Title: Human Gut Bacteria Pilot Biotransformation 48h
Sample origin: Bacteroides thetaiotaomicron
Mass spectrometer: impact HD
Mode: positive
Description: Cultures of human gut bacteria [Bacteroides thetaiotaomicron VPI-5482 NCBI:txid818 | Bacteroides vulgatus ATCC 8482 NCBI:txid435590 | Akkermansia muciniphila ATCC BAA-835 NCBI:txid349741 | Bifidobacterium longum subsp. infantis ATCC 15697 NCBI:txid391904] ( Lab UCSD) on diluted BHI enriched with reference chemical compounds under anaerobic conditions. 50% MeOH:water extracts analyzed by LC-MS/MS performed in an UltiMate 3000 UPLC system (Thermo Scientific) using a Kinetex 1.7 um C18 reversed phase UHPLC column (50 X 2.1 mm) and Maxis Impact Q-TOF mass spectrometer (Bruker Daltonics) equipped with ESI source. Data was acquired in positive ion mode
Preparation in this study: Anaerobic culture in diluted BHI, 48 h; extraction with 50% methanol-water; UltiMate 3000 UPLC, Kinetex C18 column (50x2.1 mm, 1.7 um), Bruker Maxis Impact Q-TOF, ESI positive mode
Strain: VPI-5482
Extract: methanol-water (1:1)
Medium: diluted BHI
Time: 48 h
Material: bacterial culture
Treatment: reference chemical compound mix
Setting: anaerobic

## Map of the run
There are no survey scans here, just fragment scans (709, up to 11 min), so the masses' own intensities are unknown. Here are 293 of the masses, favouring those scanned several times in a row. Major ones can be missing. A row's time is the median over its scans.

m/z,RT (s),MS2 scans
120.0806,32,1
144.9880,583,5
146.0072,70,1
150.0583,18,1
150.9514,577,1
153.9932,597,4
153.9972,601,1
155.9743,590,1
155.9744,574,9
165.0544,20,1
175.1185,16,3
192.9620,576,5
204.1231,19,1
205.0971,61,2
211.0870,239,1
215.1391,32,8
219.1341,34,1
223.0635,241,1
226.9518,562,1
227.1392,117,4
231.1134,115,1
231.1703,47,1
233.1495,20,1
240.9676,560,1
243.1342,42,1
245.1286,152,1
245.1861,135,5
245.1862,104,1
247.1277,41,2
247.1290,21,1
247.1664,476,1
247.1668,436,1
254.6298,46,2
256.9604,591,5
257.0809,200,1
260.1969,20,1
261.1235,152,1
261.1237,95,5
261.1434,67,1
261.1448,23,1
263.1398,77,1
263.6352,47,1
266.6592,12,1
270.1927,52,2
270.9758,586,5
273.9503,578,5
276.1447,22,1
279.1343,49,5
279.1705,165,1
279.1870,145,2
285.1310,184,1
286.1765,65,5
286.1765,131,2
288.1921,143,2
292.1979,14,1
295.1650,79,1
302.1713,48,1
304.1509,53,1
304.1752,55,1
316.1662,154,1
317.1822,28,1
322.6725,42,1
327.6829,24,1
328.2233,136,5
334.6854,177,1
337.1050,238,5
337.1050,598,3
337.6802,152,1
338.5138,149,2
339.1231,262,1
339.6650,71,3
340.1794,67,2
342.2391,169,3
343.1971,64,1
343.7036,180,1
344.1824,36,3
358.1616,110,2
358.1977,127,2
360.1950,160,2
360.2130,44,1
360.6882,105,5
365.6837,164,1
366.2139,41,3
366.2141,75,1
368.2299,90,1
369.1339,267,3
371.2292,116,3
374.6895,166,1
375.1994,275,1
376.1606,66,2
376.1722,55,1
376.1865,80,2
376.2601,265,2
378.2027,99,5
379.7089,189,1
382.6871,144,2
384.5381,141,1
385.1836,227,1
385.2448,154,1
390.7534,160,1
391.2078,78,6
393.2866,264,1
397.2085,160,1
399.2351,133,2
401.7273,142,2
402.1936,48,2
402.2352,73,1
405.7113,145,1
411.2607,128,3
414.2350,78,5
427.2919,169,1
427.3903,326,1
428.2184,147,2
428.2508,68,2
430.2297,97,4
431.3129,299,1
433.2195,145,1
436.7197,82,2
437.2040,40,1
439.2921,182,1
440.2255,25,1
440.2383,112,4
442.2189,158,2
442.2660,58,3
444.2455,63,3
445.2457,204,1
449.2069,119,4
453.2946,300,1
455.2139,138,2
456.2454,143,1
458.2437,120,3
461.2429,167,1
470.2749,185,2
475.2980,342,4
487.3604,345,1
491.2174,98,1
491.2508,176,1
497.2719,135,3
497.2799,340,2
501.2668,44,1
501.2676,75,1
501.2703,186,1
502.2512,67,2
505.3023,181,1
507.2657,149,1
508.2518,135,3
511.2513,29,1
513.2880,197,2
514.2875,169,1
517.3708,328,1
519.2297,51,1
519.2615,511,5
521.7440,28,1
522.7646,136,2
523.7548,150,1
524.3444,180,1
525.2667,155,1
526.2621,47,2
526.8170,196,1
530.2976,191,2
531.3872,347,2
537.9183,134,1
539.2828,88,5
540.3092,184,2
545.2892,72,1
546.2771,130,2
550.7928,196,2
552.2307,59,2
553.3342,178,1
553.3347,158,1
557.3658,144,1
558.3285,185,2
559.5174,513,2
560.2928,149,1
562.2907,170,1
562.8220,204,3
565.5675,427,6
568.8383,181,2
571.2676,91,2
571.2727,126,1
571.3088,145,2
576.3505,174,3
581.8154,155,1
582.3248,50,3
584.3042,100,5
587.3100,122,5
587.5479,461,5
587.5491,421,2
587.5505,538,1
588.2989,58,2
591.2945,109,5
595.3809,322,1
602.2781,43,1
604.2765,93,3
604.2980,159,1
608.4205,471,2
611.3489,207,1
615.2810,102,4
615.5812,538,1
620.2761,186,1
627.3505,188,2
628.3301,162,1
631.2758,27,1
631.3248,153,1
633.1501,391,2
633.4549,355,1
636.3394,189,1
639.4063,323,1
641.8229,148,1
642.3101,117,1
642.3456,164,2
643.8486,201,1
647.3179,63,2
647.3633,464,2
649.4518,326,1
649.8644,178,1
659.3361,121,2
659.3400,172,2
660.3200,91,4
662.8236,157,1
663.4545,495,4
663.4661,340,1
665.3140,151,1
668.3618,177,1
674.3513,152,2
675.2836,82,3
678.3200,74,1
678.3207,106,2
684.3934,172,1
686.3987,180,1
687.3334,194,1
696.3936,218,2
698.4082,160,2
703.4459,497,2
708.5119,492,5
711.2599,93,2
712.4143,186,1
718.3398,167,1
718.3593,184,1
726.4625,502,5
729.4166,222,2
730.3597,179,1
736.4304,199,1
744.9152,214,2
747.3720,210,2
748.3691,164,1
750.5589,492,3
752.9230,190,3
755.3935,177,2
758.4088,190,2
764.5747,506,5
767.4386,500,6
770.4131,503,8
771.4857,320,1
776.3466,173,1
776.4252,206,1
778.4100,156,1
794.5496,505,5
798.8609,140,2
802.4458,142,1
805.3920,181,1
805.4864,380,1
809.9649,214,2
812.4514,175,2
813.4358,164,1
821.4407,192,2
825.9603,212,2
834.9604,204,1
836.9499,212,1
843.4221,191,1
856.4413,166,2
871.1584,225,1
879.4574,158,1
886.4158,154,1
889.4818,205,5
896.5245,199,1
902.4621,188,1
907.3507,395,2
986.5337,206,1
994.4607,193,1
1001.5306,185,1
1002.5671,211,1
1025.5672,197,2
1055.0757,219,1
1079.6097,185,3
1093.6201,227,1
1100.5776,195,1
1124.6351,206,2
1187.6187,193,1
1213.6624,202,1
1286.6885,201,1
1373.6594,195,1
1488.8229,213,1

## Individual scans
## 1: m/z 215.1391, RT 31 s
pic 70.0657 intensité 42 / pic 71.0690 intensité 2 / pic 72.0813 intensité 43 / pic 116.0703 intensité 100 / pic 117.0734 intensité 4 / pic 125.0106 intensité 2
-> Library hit: Valylproline; C10H18N2O3; [M+H]+; CC(C)C(N)C(=O)N1CCCC1C(=O)O.
Peak formulas, by exact mass:
116.0703 = C5H10NO2+ (C5H9NO lost)
72.0813 = C4H10N+ valine immonium
70.0657 = C4H8N+ pyrrolinium (proline/pyrrolidine immonium)

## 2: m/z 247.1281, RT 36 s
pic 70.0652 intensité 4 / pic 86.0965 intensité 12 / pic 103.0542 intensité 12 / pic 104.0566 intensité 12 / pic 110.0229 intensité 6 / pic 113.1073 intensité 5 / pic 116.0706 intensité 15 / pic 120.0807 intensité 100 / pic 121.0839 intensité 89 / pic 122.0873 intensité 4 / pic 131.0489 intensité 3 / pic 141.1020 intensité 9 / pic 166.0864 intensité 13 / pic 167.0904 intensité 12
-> [M+H]+ of C10H18N2O5; a weak lead is aspartylleucine, CC(C)CC(NC(=O)C(N)CC(=O)O)C(=O)O or something close to it. (p = 0.52).
Chance of each structure for C10H18N2O5 [M+H]+:
aspartylleucine, CC(C)CC(NC(=O)C(N)CC(=O)O)C(=O)O (24%)
not listed (76%)
Peak formulas, by exact mass:
167.0904 = C6H15O5+ (C4H4N2 lost)
166.0864 = C9H12NO2+
141.1020 = C7H13N2O+
120.0807 = C8H10N+
116.0706 = C5H10NO2+
113.1073 = C6H13N2+
110.0229 = C5H4NO2+
103.0542 = C8H7+
86.0965 = C5H12N+

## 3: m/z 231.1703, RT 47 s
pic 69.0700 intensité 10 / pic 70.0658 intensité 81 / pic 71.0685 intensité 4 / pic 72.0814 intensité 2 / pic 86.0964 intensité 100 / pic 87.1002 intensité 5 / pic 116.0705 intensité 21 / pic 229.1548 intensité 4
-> [M+H]+ of C11H22N2O3; a weak lead is H-Ile-Val-OH, CCC(C)C(N)C(=O)NC(C(=O)O)C(C)C or something close to it. (p = 0.58). Likely class: Carboxylic acids and derivatives.
Chance of each structure for C11H22N2O3 [M+H]+:
H-Ile-Val-OH, CCC(C)C(N)C(=O)NC(C(=O)O)C(C)C (11%)
Leucylvaline, CC(C)CC(N)C(=O)NC(C(=O)O)C(C)C (9%)
not listed (80%)
Peak formulas, by exact mass:
116.0705 = C5H10NO2+
86.0964 = C5H12N+
70.0658 = C4H8N+
69.0700 = C5H9+

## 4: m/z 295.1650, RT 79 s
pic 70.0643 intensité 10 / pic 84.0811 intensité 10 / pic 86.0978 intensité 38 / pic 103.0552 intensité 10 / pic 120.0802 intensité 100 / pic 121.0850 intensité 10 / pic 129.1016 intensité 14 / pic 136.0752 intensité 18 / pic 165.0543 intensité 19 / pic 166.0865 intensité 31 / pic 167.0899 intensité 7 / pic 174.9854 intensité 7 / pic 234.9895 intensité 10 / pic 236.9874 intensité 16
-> [M+H]+ of C15H22N2O4; a weak lead is H-Leu-Tyr-OH, CC(C)CC(N)C(=O)NC(Cc1ccc(O)cc1)C(=O)O or something close to it. (p = 0.66). Likely class: Carboxylic acids and derivatives.
Chance of each structure for C15H22N2O4 [M+H]+:
H-Leu-Tyr-OH, CC(C)CC(N)C(=O)NC(Cc1ccc(O)cc1)C(=O)O (8%)
2-(6-aminohexanoylamino)-3-(4-hydroxyphenyl)propanoic acid, NCCCCCC(=O)NC(Cc1ccc(O)cc1)C(=O)O (3%)
not listed (89%)
Peak formulas, by exact mass:
166.0865 = C9H12NO2+
165.0543 = C9H9O3+
136.0752 = C8H10NO+
129.1016 = C6H13N2O+
120.0802 = C8H10N+
84.0811 = C5H10N+
70.0643 = C4H8N+

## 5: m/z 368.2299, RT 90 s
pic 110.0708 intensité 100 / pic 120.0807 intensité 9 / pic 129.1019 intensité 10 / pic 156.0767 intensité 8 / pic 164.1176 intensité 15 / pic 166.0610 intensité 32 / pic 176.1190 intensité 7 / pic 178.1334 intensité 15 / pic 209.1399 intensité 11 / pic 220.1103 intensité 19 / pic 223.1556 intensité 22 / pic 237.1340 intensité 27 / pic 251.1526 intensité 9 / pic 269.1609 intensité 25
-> [M+H]+ of C17H29N5O4; a weak lead is CC(C)CC(NC(=O)C(Cc1cnc[nH]1)NC(=O)C(N)C(C)C)C(=O)O or something close to it. (p = 0.52). Likely class: Polypeptides.
Chance of each structure for C17H29N5O4 [M+H]+:
CCC(C)C(NC(=O)C(Cc1cnc[nH]1)NC(=O)C(N)C(C)C)C(=O)O (12%)
CC(C)CC(NC(=O)C(Cc1cnc[nH]1)NC(=O)C(N)C(C)C)C(=O)O (12%)
not listed (76%)
Peak formulas, by exact mass:
269.1609 = C12H21N4O3+ (C5H9NO lost)
237.1340 = C11H17N4O2+
223.1556 = C11H19N4O+
220.1103 = C13H16O3+•
209.1399 = C10H17N4O+
178.1334 = C10H16N3+
176.1190 = C10H14N3+
166.0610 = C7H8N3O2+
164.1176 = C9H14N3+
156.0767 = C6H10N3O2+
129.1019 = C6H13N2O+
120.0807 = C8H10N+
110.0708 = C5H8N3+

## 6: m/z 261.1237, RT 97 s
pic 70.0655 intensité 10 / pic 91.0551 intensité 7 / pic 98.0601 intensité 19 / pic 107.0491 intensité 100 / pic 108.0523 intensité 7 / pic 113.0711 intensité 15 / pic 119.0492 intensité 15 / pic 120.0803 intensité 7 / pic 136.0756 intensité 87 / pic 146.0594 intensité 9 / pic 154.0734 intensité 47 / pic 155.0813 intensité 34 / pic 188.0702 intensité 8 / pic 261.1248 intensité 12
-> [M+H]+ of cyclo(tyrosyl-prolyl) (C14H16N2O3); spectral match. O=C1C(Cc2ccc(O)cc2)N=C(O)C2CCCN12.
Peak formulas, by exact mass:
261.1248 = C14H17N2O3+ (precursor)
155.0813 = C7H11N2O2+
154.0734 = C7H10N2O2+•
136.0756 = C8H10NO+ tyrosine immonium
119.0492 = C8H7O+
113.0711 = C5H9N2O+
107.0491 = C7H7O+ hydroxybenzyl
98.0601 = C5H8NO+
91.0551 = C7H7+ benzyl/tropylium
70.0655 = C4H8N+ pyrrolinium (proline/pyrrolidine immonium)

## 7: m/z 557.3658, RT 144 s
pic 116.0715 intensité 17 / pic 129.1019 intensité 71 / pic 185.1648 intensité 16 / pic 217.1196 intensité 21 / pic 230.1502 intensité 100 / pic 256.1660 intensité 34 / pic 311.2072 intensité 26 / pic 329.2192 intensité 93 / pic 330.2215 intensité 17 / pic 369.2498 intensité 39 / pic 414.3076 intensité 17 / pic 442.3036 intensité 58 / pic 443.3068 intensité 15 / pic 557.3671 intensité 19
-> [M+H]+ of C26H48N6O7; a weak lead is CCC(C)C(NC(=O)C(NC(=O)C(CCCCN)NC(=O)C(N)C(C)O)C(C)C)C(=O)N1CCCC1C(=O)O or something close to it. (p = 0.52).
Chance of each structure for C26H48N6O7 [M+H]+:
CCC(C)C(NC(=O)C(NC(=O)C(CCCCN)NC(=O)C(N)C(C)O)C(C)C)C(=O)N1CCCC1C(=O)O (37%)
not listed (63%)
Peak formulas, by exact mass:
557.3671 = C26H49N6O7+ (precursor)
414.3076 = C20H40N5O4+
369.2498 = C18H33N4O4+
329.2192 = C15H29N4O4+
256.1660 = C12H22N3O3+
230.1502 = C10H20N3O3+
217.1196 = C10H13N6+
185.1648 = C10H21N2O+
129.1019 = C6H13N2O+
116.0715 = C5H10NO2+

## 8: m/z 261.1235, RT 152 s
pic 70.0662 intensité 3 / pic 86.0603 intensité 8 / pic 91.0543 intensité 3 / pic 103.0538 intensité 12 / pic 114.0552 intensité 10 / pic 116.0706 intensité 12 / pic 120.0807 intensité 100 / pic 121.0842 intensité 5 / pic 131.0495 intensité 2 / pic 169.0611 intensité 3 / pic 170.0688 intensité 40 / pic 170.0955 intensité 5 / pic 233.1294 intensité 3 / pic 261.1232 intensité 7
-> Level 3: C14H16N2O3 | [M+H]+ | cyclo(Phe-4-Hyp) or isomer | O=C1NC(Cc2ccccc2)C(=O)N2CC(O)CC12.
Peak formulas, by exact mass:
261.1232 = C14H17N2O3+ (precursor)
233.1294 = C13H17N2O2+ (CO lost)
170.0688 = C7H10N2O3+•
131.0495 = C9H7O+
120.0807 = C8H10N+
114.0552 = C5H8NO2+
103.0538 = C8H7+

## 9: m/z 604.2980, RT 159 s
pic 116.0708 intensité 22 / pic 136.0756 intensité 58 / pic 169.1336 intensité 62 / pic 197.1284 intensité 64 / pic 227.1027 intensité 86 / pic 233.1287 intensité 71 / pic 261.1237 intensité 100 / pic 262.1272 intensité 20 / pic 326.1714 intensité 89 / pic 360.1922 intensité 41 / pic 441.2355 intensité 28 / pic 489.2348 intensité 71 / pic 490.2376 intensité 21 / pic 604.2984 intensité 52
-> [M+H]+ of C29H41N5O9; probably beta-casochemotide-1, CC(C)C(NC(=O)C1CCCN1C(=O)C(N)Cc1ccc(O)cc1)C(=O)NC(CCC(=O)O)C(=O)N1CCCC1C(=O)O or a near isomer. (p = 0.74). Likely class: Polypeptides.
Peak formulas, by exact mass:
604.2984 = C29H42N5O9+ (precursor)
489.2348 = C24H33N4O7+
360.1922 = C19H26N3O4+
326.1714 = C15H24N3O5+
261.1237 = C14H17N2O3+
233.1287 = C13H17N2O2+
227.1027 = C10H15N2O4+
197.1284 = C10H17N2O2+
169.1336 = C9H17N2O+
136.0756 = C8H10NO+
116.0708 = C5H10NO2+

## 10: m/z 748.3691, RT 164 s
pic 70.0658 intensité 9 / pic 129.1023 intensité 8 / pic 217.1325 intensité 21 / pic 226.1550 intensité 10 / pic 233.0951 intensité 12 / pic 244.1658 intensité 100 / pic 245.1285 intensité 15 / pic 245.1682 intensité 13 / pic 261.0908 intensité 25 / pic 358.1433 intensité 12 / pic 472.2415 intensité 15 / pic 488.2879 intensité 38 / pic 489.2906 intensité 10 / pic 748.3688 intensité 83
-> [M+H]+ of C35H53N7O9S; probably CSCCC(NC(=O)C(N)CCC(=O)O)C(=O)N1CCCC1C(=O)NC(Cc1ccccc1)C(=O)N1CCCC1C(=O)NC(CCCCN)C(=O)O or a near isomer. (p = 0.74).
Peak formulas, by exact mass:
245.1285 = C14H17N2O2+
244.1658 = C11H22N3O3+
226.1550 = C11H20N3O2+
217.1325 = C11H15N5+•
129.1023 = C6H13N2O+
70.0658 = C4H8N+

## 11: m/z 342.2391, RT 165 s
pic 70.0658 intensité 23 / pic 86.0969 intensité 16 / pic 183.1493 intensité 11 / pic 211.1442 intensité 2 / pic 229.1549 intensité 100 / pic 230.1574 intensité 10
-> [M+H]+ of diprotin A (C17H31N3O4); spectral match. CCC(C)C(N)C(=O)N1CCCC1C(=O)NC(C(=O)O)C(C)CC Isomers are not excluded.
Peak formulas, by exact mass:
229.1549 = C11H21N2O3+
211.1442 = C11H19N2O2+
183.1493 = C10H19N2O+
86.0969 = C5H12N+
70.0658 = C4H8N+

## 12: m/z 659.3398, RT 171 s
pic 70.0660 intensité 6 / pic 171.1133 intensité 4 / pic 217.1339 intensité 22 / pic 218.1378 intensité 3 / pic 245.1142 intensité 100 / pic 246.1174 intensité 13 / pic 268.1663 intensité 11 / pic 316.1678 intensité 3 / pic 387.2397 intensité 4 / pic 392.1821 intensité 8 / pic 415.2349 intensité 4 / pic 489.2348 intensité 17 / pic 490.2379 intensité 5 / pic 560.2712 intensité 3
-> [M+H]+ of C32H46N6O9; probably CC(NC(=O)C(N)C(C)C)C(=O)N1CCCC1C(=O)NC(Cc1ccccc1)C(=O)N1CCCC1C(=O)NC(CCC(=O)O)C(=O)O or a near isomer. (p = 0.80).
Peak formulas, by exact mass:
489.2348 = C24H33N4O7+
392.1821 = C19H26N3O6+
268.1663 = C13H22N3O3+
217.1339 = C13H17N2O+
171.1133 = C8H15N2O2+
70.0660 = C4H8N+

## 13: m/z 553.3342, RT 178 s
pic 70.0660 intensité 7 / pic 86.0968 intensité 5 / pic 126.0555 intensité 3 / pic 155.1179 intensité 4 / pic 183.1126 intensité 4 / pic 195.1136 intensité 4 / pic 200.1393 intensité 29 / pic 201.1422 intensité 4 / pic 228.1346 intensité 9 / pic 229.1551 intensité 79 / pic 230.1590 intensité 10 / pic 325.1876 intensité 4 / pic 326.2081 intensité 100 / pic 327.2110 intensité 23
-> [M+H]+ of C26H44N6O7; a weak lead is CCC(C)C(NC(=O)C(N)CC(N)=O)C(=O)N1CCCC1C(=O)N1CCCC1C(=O)NC(CC(C)C)C(=O)O or something close to it. (p = 0.53). Likely class: Polypeptides.
Peak formulas, by exact mass:
326.2081 = C16H28N3O4+
325.1876 = C15H25N4O4+
229.1551 = C11H21N2O3+
228.1346 = C10H18N3O3+
200.1393 = C9H18N3O2+
195.1136 = C10H15N2O2+
183.1126 = C9H15N2O2+
155.1179 = C8H15N2O+
86.0968 = C5H12N+
70.0660 = C4H8N+

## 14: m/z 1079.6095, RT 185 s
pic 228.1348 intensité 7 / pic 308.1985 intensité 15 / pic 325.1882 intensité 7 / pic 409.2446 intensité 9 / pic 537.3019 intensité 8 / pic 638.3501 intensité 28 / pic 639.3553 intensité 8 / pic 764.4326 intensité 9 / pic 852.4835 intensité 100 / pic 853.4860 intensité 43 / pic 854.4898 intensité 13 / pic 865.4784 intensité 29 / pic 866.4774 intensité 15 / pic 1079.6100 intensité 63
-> [M+H]+ of C49H82N12O15; a weak lead is CCC(C)C(NC(=O)C(N)CC(N)=O)C(=O)N1CCCC1C(=O)N1CCCC1C(=O)NC(CC(C)C)C(=O)NC(C(=O)NC(CCC(N)=O)C(=O)NC(C(=O)N1CCCC1C(=O)NC(C(=O)O)C(C)C)C(C)O)C(C)O or something close to it. (p = 0.51).
Chance of each structure for C49H82N12O15 [M+H]+:
CCC(C)C(NC(=O)C(N)CC(N)=O)C(=O)N1CCCC1C(=O)N1CCCC1C(=O)NC(CC(C)C)C(=O)NC(C(=O)NC(CCC(N)=O)C(=O)NC(C(=O)N1CCCC1C(=O)NC(C(=O)O)C(C)C)C(C)O)C(C)O (34%)
CC(C)CC(NC(=O)C1CCCN1C(=O)C1CCCN1C(=O)C(CC(C)C)NC(=O)C(N)CC(N)=O)C(=O)NC(C(=O)NC(CCC(N)=O)C(=O)NC(C(=O)N1CCCC1C(=O)NC(C(=O)O)C(C)C)C(C)O)C(C)O (in silico) (3%)
not listed (63%)
Peak formulas, by exact mass:
1079.6100 = C49H83N12O15+ (precursor)
228.1348 = C10H18N3O3+

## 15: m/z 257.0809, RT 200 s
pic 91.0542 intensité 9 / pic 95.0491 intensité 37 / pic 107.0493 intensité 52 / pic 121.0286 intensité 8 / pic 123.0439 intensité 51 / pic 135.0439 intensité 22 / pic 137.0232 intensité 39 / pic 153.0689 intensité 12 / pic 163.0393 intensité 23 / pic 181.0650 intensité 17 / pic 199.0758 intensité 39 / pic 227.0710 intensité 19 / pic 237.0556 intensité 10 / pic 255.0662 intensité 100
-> [M+H]+ of C15H12O4, probably Dihydrodaidzein, O=C1c2ccc(O)cc2OCC1c1ccc(O)cc1. (p = 0.78). Likely class: Isoflavonoids.
Chance of each structure for C15H12O4 [M+H]+:
Dihydrodaidzein, O=C1c2ccc(O)cc2OCC1c1ccc(O)cc1 (78%)
isoliquiritigenin, O=C(C=Cc1ccc(O)cc1)c1ccc(O)cc1O (4%)
5-hydroxy-3-(4-hydroxyphenyl)-2,3-dihydrochromen-4-one, O=C1c2c(O)cccc2OCC1c1ccc(O)cc1 (3%)
not listed (15%)
Peak formulas, by exact mass:
227.0710 = C14H11O3+ (CH2O lost)
199.0758 = C13H11O2+ (C2H2O2 lost)
181.0650 = C13H9O+ (C2H4O3 lost)
163.0393 = C9H7O3+ (C6H6O lost)
153.0689 = C12H9+
137.0232 = C7H5O3+
135.0439 = C8H7O2+
123.0439 = C7H7O2+
121.0286 = C7H5O2+
107.0493 = C7H7O+
95.0491 = C6H7O+
91.0542 = C7H7+ benzyl/tropylium

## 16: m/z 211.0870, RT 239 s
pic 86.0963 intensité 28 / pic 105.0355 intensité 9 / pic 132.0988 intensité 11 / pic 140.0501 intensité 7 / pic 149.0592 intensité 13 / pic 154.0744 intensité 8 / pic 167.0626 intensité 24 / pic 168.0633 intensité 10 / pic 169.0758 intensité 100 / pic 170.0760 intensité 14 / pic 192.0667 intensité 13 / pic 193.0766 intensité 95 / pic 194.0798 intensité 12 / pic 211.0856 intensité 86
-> Tentatively 1-acetyl beta carboline, CC(=O)c1nccc2c1[nH]c1ccccc12 (C13H10N2O, [M+H]+). This spectrum alone may not be enough to confirm it. (p = 0.63).
Chance of each structure for C13H10N2O [M+H]+:
1-acetyl beta carboline, CC(=O)c1nccc2c1[nH]c1ccccc12 (63%)
not listed (37%)
Peak formulas, by exact mass:
211.0856 = C13H11N2O+ (precursor)
193.0766 = C13H9N2+ (H2O lost)
169.0758 = C11H9N2+ (C2H2O lost)
140.0501 = C10H6N+ (C3H5NO lost)

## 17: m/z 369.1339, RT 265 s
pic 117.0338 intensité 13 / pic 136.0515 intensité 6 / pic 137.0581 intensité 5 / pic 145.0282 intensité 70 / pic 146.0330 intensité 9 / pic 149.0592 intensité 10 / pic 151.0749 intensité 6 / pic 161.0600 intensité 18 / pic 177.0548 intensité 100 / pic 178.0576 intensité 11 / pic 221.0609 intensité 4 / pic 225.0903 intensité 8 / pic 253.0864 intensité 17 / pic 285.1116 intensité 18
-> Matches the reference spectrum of curcumin. Formula C21H20O6, ion [M+H]+, structure COc1cc(C=CC(=O)CC(=O)C=Cc2ccc(O)c(OC)c2)ccc1O. Ambiguous: COc1cc(C=CC(=O)C=C(O)C=Cc2ccc(O)c(OC)c2)ccc1O fits too.
Peak formulas, by exact mass:
285.1116 = C17H17O4+ (C4H4O2 lost)
253.0864 = C16H13O3+
225.0903 = C15H13O2+
177.0548 = C10H9O3+
161.0600 = C10H9O2+
151.0749 = C9H11O2+
149.0592 = C9H9O2+
145.0282 = C9H5O2+
117.0338 = C8H5O+

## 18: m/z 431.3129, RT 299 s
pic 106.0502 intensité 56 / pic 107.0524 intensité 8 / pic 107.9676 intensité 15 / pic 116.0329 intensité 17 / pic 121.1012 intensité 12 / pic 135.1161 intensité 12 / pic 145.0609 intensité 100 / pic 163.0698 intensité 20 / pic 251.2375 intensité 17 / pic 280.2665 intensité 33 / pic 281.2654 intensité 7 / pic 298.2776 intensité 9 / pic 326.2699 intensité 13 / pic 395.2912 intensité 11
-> [M+H]+ of C22H42N2O6; a weak lead is N-3-hydroxy-13-methyl-hexadecanoyl glycyl-serine, CC(C)CCCCCCCCCCCC(O)CC(=O)NCC(=O)NC(CO)C(=O)O or something close to it. (p = 0.64).
Peak formulas, by exact mass:
395.2912 = C22H39N2O4+ (2 H2O lost)
326.2699 = C19H36NO3+
251.2375 = C17H31O+
145.0609 = C5H9N2O3+
135.1161 = C10H15+
121.1012 = C9H13+
106.0502 = C3H8NO3+

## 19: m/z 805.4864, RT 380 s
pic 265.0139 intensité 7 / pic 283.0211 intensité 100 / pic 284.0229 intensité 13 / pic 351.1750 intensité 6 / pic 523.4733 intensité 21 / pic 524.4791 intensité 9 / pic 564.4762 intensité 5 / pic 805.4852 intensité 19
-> Likely the lipid PI 30:0 (C39H75O13P, [M+Na]+). (p = 0.87).
Peak formulas, by exact mass:
805.4852 = C39H75NaO13P+ (precursor)
523.4733 = C33H63O4+
351.1750 = C26H23O+

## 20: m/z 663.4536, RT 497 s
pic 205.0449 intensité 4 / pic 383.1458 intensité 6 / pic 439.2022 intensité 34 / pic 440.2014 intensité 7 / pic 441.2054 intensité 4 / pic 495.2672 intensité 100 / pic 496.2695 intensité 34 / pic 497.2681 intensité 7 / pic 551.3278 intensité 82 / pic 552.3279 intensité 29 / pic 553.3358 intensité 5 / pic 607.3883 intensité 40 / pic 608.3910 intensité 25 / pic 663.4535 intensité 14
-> Level 2: Tris(2,4-di-tert-butylphenyl)phosphate | C42H63O4P | [M+H]+ | CC(C)(C)c1ccc(OP(=O)(Oc2ccc(C(C)(C)C)cc2C(C)(C)C)Oc2ccc(C(C)(C)C)cc2C(C)(C)C)c(C(C)(C)C)c1.
Peak formulas, by exact mass:
663.4535 = C42H64O4P+ (precursor)
551.3278 = C34H48O4P+
495.2672 = C30H40O4P+
439.2022 = C26H32O4P+

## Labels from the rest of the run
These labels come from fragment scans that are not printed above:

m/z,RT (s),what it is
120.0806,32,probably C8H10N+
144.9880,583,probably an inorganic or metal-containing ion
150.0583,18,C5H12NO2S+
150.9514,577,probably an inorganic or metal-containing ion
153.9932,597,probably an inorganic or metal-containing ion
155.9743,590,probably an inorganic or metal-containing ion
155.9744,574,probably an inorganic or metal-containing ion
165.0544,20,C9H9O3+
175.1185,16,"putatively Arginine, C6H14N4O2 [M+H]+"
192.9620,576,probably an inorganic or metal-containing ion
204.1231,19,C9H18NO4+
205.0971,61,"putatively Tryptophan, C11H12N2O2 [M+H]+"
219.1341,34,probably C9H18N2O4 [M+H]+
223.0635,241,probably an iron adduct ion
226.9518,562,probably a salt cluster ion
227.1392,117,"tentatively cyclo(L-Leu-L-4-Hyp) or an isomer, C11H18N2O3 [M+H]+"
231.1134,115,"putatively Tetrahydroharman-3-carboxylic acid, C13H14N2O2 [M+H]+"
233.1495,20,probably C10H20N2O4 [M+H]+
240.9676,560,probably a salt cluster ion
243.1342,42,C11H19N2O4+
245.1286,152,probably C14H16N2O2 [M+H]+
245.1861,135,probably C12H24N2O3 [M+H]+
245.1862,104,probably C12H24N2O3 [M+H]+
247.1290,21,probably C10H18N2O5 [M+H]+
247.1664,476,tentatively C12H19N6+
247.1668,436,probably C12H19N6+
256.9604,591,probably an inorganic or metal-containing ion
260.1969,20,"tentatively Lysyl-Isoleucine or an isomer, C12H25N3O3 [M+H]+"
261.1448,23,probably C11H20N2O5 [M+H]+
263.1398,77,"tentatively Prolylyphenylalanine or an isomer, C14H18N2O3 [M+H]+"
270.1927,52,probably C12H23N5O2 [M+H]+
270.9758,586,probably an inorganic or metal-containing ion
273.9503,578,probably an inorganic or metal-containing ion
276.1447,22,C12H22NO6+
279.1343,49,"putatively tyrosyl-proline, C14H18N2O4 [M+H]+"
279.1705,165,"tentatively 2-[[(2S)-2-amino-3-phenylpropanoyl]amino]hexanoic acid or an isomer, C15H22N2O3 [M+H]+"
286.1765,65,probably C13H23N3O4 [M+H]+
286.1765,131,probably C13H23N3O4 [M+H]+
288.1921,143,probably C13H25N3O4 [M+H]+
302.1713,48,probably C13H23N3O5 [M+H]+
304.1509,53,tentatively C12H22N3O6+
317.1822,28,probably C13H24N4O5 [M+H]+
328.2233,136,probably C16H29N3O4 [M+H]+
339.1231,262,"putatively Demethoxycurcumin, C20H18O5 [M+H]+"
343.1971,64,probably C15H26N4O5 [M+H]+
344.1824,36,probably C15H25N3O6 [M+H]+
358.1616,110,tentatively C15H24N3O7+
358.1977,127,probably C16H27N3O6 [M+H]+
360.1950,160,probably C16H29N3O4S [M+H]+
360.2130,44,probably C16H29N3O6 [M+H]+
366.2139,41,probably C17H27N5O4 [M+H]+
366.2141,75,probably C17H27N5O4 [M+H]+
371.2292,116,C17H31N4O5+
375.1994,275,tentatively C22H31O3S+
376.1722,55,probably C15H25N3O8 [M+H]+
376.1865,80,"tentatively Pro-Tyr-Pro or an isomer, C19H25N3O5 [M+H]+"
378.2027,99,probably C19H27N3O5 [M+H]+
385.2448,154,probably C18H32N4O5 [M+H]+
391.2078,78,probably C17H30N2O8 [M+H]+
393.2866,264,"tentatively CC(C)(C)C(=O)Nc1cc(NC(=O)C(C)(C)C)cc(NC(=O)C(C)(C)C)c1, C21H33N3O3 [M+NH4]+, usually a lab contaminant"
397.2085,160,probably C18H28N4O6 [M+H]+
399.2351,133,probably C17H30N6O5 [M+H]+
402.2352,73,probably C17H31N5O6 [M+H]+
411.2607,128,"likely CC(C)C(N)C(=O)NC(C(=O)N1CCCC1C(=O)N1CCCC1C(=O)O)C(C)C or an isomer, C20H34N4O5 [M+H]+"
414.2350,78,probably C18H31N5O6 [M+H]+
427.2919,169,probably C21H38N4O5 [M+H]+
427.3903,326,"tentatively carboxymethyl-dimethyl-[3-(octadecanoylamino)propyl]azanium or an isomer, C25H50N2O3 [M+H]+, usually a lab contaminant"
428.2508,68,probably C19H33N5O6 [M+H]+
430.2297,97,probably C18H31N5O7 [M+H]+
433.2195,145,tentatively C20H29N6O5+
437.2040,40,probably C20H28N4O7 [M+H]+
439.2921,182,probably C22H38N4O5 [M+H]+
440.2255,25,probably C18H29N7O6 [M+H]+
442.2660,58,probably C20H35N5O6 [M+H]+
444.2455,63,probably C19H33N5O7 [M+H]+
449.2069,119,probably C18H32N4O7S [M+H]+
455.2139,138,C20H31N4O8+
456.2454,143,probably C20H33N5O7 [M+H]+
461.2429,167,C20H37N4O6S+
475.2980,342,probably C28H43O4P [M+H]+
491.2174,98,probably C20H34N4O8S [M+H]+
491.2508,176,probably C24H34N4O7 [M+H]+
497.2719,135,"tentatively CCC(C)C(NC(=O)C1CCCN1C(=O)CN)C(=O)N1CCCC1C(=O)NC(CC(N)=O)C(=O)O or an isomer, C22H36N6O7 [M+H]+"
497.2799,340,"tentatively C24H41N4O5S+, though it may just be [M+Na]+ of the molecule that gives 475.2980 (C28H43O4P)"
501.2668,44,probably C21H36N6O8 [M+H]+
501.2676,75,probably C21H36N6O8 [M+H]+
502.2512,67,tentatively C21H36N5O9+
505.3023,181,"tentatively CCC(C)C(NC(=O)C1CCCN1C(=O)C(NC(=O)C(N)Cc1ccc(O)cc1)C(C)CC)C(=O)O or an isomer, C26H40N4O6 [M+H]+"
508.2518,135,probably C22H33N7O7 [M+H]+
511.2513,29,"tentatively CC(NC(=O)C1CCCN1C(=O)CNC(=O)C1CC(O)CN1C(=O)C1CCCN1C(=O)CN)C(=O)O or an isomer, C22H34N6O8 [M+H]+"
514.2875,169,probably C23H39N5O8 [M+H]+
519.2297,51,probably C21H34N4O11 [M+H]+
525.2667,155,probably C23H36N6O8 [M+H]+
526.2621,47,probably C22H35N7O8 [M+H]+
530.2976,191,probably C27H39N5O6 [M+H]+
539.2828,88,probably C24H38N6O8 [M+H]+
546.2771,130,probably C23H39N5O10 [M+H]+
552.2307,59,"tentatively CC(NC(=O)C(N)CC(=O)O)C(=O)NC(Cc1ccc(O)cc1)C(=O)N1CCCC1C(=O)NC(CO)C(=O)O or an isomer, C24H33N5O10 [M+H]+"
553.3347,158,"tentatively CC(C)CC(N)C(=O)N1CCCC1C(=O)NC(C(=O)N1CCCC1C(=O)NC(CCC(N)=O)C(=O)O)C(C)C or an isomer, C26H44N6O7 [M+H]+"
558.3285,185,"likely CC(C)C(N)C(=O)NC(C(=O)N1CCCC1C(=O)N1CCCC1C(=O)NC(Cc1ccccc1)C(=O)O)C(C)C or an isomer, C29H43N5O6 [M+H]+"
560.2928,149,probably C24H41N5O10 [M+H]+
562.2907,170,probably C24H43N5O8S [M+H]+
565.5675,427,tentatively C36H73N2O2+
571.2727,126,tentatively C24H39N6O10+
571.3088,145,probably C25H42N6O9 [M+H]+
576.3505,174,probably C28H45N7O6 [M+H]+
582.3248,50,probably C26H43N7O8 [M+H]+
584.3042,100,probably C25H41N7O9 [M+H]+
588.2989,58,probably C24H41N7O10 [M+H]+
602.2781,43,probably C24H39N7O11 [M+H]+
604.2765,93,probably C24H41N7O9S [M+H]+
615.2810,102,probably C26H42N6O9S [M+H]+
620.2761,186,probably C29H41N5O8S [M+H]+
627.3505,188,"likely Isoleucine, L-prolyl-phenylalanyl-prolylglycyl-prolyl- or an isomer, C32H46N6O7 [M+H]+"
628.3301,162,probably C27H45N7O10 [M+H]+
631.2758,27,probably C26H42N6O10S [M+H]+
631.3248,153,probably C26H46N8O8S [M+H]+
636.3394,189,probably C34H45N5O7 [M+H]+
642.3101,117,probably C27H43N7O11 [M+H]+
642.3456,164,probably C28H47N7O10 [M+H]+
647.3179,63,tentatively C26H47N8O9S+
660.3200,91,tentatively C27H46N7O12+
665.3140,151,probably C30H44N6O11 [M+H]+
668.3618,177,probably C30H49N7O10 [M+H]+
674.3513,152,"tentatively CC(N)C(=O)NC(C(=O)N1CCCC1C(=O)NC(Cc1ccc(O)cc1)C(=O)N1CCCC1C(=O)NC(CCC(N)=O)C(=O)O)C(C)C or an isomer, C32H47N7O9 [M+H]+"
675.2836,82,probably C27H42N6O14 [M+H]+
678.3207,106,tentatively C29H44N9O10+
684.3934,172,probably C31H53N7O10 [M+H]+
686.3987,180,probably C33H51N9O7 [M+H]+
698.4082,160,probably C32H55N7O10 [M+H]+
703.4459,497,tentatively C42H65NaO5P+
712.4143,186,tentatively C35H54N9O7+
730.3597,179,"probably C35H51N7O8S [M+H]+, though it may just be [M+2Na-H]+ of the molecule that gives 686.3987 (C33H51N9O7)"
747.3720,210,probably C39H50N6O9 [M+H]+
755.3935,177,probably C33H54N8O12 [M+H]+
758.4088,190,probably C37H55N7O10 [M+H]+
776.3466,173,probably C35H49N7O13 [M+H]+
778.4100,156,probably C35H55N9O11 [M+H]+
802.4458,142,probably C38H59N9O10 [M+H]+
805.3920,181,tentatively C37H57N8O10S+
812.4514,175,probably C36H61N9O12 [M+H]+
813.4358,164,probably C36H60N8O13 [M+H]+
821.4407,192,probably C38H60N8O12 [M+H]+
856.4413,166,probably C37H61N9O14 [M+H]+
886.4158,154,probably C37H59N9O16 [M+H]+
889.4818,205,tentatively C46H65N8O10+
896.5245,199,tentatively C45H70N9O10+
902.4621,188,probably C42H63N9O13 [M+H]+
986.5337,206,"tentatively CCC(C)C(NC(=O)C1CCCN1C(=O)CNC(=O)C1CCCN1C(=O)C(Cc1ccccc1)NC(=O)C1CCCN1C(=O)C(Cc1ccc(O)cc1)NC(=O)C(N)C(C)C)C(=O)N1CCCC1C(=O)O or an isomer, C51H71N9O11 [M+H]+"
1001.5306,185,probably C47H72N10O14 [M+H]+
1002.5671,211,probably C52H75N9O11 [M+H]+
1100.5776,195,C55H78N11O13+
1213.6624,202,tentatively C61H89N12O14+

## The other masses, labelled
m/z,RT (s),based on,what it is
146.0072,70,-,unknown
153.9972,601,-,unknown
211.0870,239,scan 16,"tentatively 1-acetyl beta carboline, C13H10N2O [M+H]+"
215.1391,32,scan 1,"putatively Valylproline, C10H18N2O3 [M+H]+"
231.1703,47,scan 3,"tentatively H-Ile-Val-OH or an isomer, C11H22N2O3 [M+H]+"
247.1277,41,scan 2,"tentatively aspartylleucine or an isomer, C10H18N2O5 [M+H]+"
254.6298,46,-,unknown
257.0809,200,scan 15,"likely Dihydrodaidzein, C15H12O4 [M+H]+"
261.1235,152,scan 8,"tentatively cyclo(Phe-4-Hyp) or an isomer, C14H16N2O3 [M+H]+"
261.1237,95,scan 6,"putatively cyclo(tyrosyl-prolyl), C14H16N2O3 [M+H]+"
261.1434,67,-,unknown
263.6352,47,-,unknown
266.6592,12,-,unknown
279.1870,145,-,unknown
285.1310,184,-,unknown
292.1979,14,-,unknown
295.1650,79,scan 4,"tentatively H-Leu-Tyr-OH or an isomer, C15H22N2O4 [M+H]+"
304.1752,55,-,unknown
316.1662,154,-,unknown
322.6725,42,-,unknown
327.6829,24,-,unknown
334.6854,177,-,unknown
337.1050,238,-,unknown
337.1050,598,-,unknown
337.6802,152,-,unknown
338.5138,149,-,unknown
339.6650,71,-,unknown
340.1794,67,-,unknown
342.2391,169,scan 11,"putatively diprotin A or an isomer, C17H31N3O4 [M+H]+"
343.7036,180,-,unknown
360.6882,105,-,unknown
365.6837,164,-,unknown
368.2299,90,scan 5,"tentatively CC(C)CC(NC(=O)C(Cc1cnc[nH]1)NC(=O)C(N)C(C)C)C(=O)O or an isomer, C17H29N5O4 [M+H]+"
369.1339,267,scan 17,"putatively curcumin or an isomer, C21H20O6 [M+H]+"
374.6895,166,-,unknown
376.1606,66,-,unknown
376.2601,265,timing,"probably [M+H]+ of the molecule that gives 393.2866 (C21H33N3O3), usually a lab contaminant"
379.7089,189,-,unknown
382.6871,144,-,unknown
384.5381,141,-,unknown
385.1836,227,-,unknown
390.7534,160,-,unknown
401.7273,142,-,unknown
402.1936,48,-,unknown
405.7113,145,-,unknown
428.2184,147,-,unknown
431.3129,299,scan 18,"tentatively N-3-hydroxy-13-methyl-hexadecanoyl glycyl-serine or an isomer, C22H42N2O6 [M+H]+"
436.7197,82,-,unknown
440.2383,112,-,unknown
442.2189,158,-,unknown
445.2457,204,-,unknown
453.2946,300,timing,probably [M+Na]+ of the molecule that gives 431.3129 (C22H42N2O6)
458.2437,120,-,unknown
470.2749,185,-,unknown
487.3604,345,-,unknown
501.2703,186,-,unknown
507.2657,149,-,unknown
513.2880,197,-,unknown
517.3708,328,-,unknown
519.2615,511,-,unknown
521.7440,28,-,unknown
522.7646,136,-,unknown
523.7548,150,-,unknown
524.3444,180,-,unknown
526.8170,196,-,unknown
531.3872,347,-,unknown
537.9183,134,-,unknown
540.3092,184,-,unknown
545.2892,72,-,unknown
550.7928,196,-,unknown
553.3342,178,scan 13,"tentatively CCC(C)C(NC(=O)C(N)CC(N)=O)C(=O)N1CCCC1C(=O)N1CCCC1C(=O)NC(CC(C)C)C(=O)O or an isomer, C26H44N6O7 [M+H]+"
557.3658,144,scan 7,"tentatively CCC(C)C(NC(=O)C(NC(=O)C(CCCCN)NC(=O)C(N)C(C)O)C(C)C)C(=O)N1CCCC1C(=O)O or an isomer, C26H48N6O7 [M+H]+"
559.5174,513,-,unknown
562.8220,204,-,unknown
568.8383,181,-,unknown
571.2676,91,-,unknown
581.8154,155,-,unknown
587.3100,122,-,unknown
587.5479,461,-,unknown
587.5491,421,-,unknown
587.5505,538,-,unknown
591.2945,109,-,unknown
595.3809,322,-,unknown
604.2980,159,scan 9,"likely beta-casochemotide-1 or an isomer, C29H41N5O9 [M+H]+"
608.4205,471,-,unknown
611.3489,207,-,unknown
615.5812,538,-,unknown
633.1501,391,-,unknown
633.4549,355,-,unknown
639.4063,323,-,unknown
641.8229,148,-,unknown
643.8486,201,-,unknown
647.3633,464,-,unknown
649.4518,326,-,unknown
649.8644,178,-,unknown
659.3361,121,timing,probably [M+NH4]+ of the molecule that gives 642.3101 (C27H43N7O11)
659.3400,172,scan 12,"likely CC(NC(=O)C(N)C(C)C)C(=O)N1CCCC1C(=O)NC(Cc1ccccc1)C(=O)N1CCCC1C(=O)NC(CCC(=O)O)C(=O)O or an isomer, C32H46N6O9 [M+H]+"
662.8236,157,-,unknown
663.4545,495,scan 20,"putatively Tris(2,4-di-tert-butylphenyl)phosphate, C42H63O4P [M+H]+, usually a lab contaminant"
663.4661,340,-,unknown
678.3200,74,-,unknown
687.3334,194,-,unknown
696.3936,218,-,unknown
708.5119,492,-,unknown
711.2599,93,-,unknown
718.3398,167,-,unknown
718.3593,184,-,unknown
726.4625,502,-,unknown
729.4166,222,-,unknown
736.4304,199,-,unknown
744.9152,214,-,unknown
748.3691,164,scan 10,"likely CSCCC(NC(=O)C(N)CCC(=O)O)C(=O)N1CCCC1C(=O)NC(Cc1ccccc1)C(=O)N1CCCC1C(=O)NC(CCCCN)C(=O)O or an isomer, C35H53N7O9S [M+H]+"
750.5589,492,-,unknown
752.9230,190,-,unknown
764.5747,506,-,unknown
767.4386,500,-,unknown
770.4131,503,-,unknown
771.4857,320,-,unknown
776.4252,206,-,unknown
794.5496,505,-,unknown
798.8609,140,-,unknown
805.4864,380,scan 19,"likely PI 30:0, C39H75O13P [M+Na]+"
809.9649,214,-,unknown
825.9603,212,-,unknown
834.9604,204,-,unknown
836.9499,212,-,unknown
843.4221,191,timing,probably [M+Na]+ of the molecule that gives 821.4407 (C38H60N8O12)
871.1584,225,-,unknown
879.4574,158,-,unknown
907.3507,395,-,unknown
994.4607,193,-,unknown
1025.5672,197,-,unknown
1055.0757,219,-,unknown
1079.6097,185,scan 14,"tentatively CCC(C)C(NC(=O)C(N)CC(N)=O)C(=O)N1CCCC1C(=O)N1CCCC1C(=O)NC(CC(C)C)C(=O)NC(C(=O)NC(CCC(N)=O)C(=O)NC(C(=O)N1CCCC1C(=O)NC(C(=O)O)C(C)C)C(C)O)C(C)O or an isomer, C49H82N12O15 [M+H]+"
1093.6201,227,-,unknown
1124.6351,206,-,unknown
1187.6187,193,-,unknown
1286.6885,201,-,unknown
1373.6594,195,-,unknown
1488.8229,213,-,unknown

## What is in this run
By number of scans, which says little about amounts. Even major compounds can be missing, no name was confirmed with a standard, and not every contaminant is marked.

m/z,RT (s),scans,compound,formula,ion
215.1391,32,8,putatively Valylproline,C10H18N2O3,[M+H]+
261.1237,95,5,putatively cyclo(tyrosyl-prolyl),C14H16N2O3,[M+H]+
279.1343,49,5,putatively tyrosyl-proline,C14H18N2O4,[M+H]+
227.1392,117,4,tentatively cyclo(L-Leu-L-4-Hyp) or an isomer,C11H18N2O3,[M+H]+
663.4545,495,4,"putatively Tris(2,4-di-tert-butylphenyl)phosphate, usually a lab contaminant",C42H63O4P,[M+H]+
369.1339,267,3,putatively curcumin or an isomer,C21H20O6,[M+H]+
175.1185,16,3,putatively Arginine,C6H14N4O2,[M+H]+
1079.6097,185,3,tentatively CCC(C)C(NC(=O)C(N)CC(N)=O)C(=O)N1CCCC1C(=O)N1CCCC1C(=O)NC(CC(C)C)C(=O)NC(C(=O)NC(CCC(N)=O)C(=O)NC(C(=O)N1CCCC1C(=O)NC(C(=O)O)C(C)C)C(C)O)C(C)O or an isomer,C49H82N12O15,[M+H]+
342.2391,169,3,putatively diprotin A or an isomer,C17H31N3O4,[M+H]+
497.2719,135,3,tentatively CCC(C)C(NC(=O)C1CCCN1C(=O)CN)C(=O)N1CCCC1C(=O)NC(CC(N)=O)C(=O)O or an isomer,C22H36N6O7,[M+H]+
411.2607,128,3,likely CC(C)C(N)C(=O)NC(C(=O)N1CCCC1C(=O)N1CCCC1C(=O)O)C(C)C or an isomer,C20H34N4O5,[M+H]+
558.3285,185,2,likely CC(C)C(N)C(=O)NC(C(=O)N1CCCC1C(=O)N1CCCC1C(=O)NC(Cc1ccccc1)C(=O)O)C(C)C or an isomer,C29H43N5O6,[M+H]+
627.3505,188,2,"likely Isoleucine, L-prolyl-phenylalanyl-prolylglycyl-prolyl- or an isomer",C32H46N6O7,[M+H]+
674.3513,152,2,tentatively CC(N)C(=O)NC(C(=O)N1CCCC1C(=O)NC(Cc1ccc(O)cc1)C(=O)N1CCCC1C(=O)NC(CCC(N)=O)C(=O)O)C(C)C or an isomer,C32H47N7O9,[M+H]+
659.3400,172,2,likely CC(NC(=O)C(N)C(C)C)C(=O)N1CCCC1C(=O)NC(Cc1ccccc1)C(=O)N1CCCC1C(=O)NC(CCC(=O)O)C(=O)O or an isomer,C32H46N6O9,[M+H]+
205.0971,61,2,putatively Tryptophan,C11H12N2O2,[M+H]+
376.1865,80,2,tentatively Pro-Tyr-Pro or an isomer,C19H25N3O5,[M+H]+
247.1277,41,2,tentatively aspartylleucine or an isomer,C10H18N2O5,[M+H]+
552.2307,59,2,tentatively CC(NC(=O)C(N)CC(=O)O)C(=O)NC(Cc1ccc(O)cc1)C(=O)N1CCCC1C(=O)NC(CO)C(=O)O or an isomer,C24H33N5O10,[M+H]+
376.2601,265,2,"tentatively CC(C)(C)C(=O)Nc1cc(NC(=O)C(C)(C)C)cc(NC(=O)C(C)(C)C)c1, usually a lab contaminant",C21H33N3O3,probably [M+H]+
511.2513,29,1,tentatively CC(NC(=O)C1CCCN1C(=O)CNC(=O)C1CC(O)CN1C(=O)C1CCCN1C(=O)CN)C(=O)O or an isomer,C22H34N6O8,[M+H]+
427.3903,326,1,"tentatively carboxymethyl-dimethyl-[3-(octadecanoylamino)propyl]azanium or an isomer, usually a lab contaminant",C25H50N2O3,[M+H]+
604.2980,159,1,likely beta-casochemotide-1 or an isomer,C29H41N5O9,[M+H]+
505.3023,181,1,tentatively CCC(C)C(NC(=O)C1CCCN1C(=O)C(NC(=O)C(N)Cc1ccc(O)cc1)C(C)CC)C(=O)O or an isomer,C26H40N4O6,[M+H]+
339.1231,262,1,putatively Demethoxycurcumin,C20H18O5,[M+H]+
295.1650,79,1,tentatively H-Leu-Tyr-OH or an isomer,C15H22N2O4,[M+H]+
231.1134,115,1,putatively Tetrahydroharman-3-carboxylic acid,C13H14N2O2,[M+H]+
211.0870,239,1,tentatively 1-acetyl beta carboline,C13H10N2O,[M+H]+
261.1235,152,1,tentatively cyclo(Phe-4-Hyp) or an isomer,C14H16N2O3,[M+H]+
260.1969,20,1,tentatively Lysyl-Isoleucine or an isomer,C12H25N3O3,[M+H]+
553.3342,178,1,tentatively CCC(C)C(NC(=O)C(N)CC(N)=O)C(=O)N1CCCC1C(=O)N1CCCC1C(=O)NC(CC(C)C)C(=O)O or an isomer,C26H44N6O7,[M+H]+
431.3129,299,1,tentatively N-3-hydroxy-13-methyl-hexadecanoyl glycyl-serine or an isomer,C22H42N2O6,[M+H]+
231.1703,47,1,tentatively H-Ile-Val-OH or an isomer,C11H22N2O3,[M+H]+
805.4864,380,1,likely PI 30:0,C39H75O13P,[M+Na]+
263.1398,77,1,tentatively Prolylyphenylalanine or an isomer,C14H18N2O3,[M+H]+
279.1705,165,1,tentatively 2-[[(2S)-2-amino-3-phenylpropanoyl]amino]hexanoic acid or an isomer,C15H22N2O3,[M+H]+
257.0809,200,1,likely Dihydrodaidzein,C15H12O4,[M+H]+
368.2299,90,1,tentatively CC(C)CC(NC(=O)C(Cc1cnc[nH]1)NC(=O)C(N)C(C)C)C(=O)O or an isomer,C17H29N5O4,[M+H]+
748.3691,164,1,likely CSCCC(NC(=O)C(N)CCC(=O)O)C(=O)N1CCCC1C(=O)NC(Cc1ccccc1)C(=O)N1CCCC1C(=O)NC(CCCCN)C(=O)O or an isomer,C35H53N7O9S,[M+H]+
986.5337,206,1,tentatively CCC(C)C(NC(=O)C1CCCN1C(=O)CNC(=O)C1CCCN1C(=O)C(Cc1ccccc1)NC(=O)C1CCCN1C(=O)C(Cc1ccc(O)cc1)NC(=O)C(N)C(C)C)C(=O)N1CCCC1C(=O)O or an isomer,C51H71N9O11,[M+H]+
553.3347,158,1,tentatively CC(C)CC(N)C(=O)N1CCCC1C(=O)NC(C(=O)N1CCCC1C(=O)NC(CCC(N)=O)C(=O)O)C(C)C or an isomer,C26H44N6O7,[M+H]+
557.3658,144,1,tentatively CCC(C)C(NC(=O)C(NC(=O)C(CCCCN)NC(=O)C(N)C(C)O)C(C)C)C(=O)N1CCCC1C(=O)O or an isomer,C26H48N6O7,[M+H]+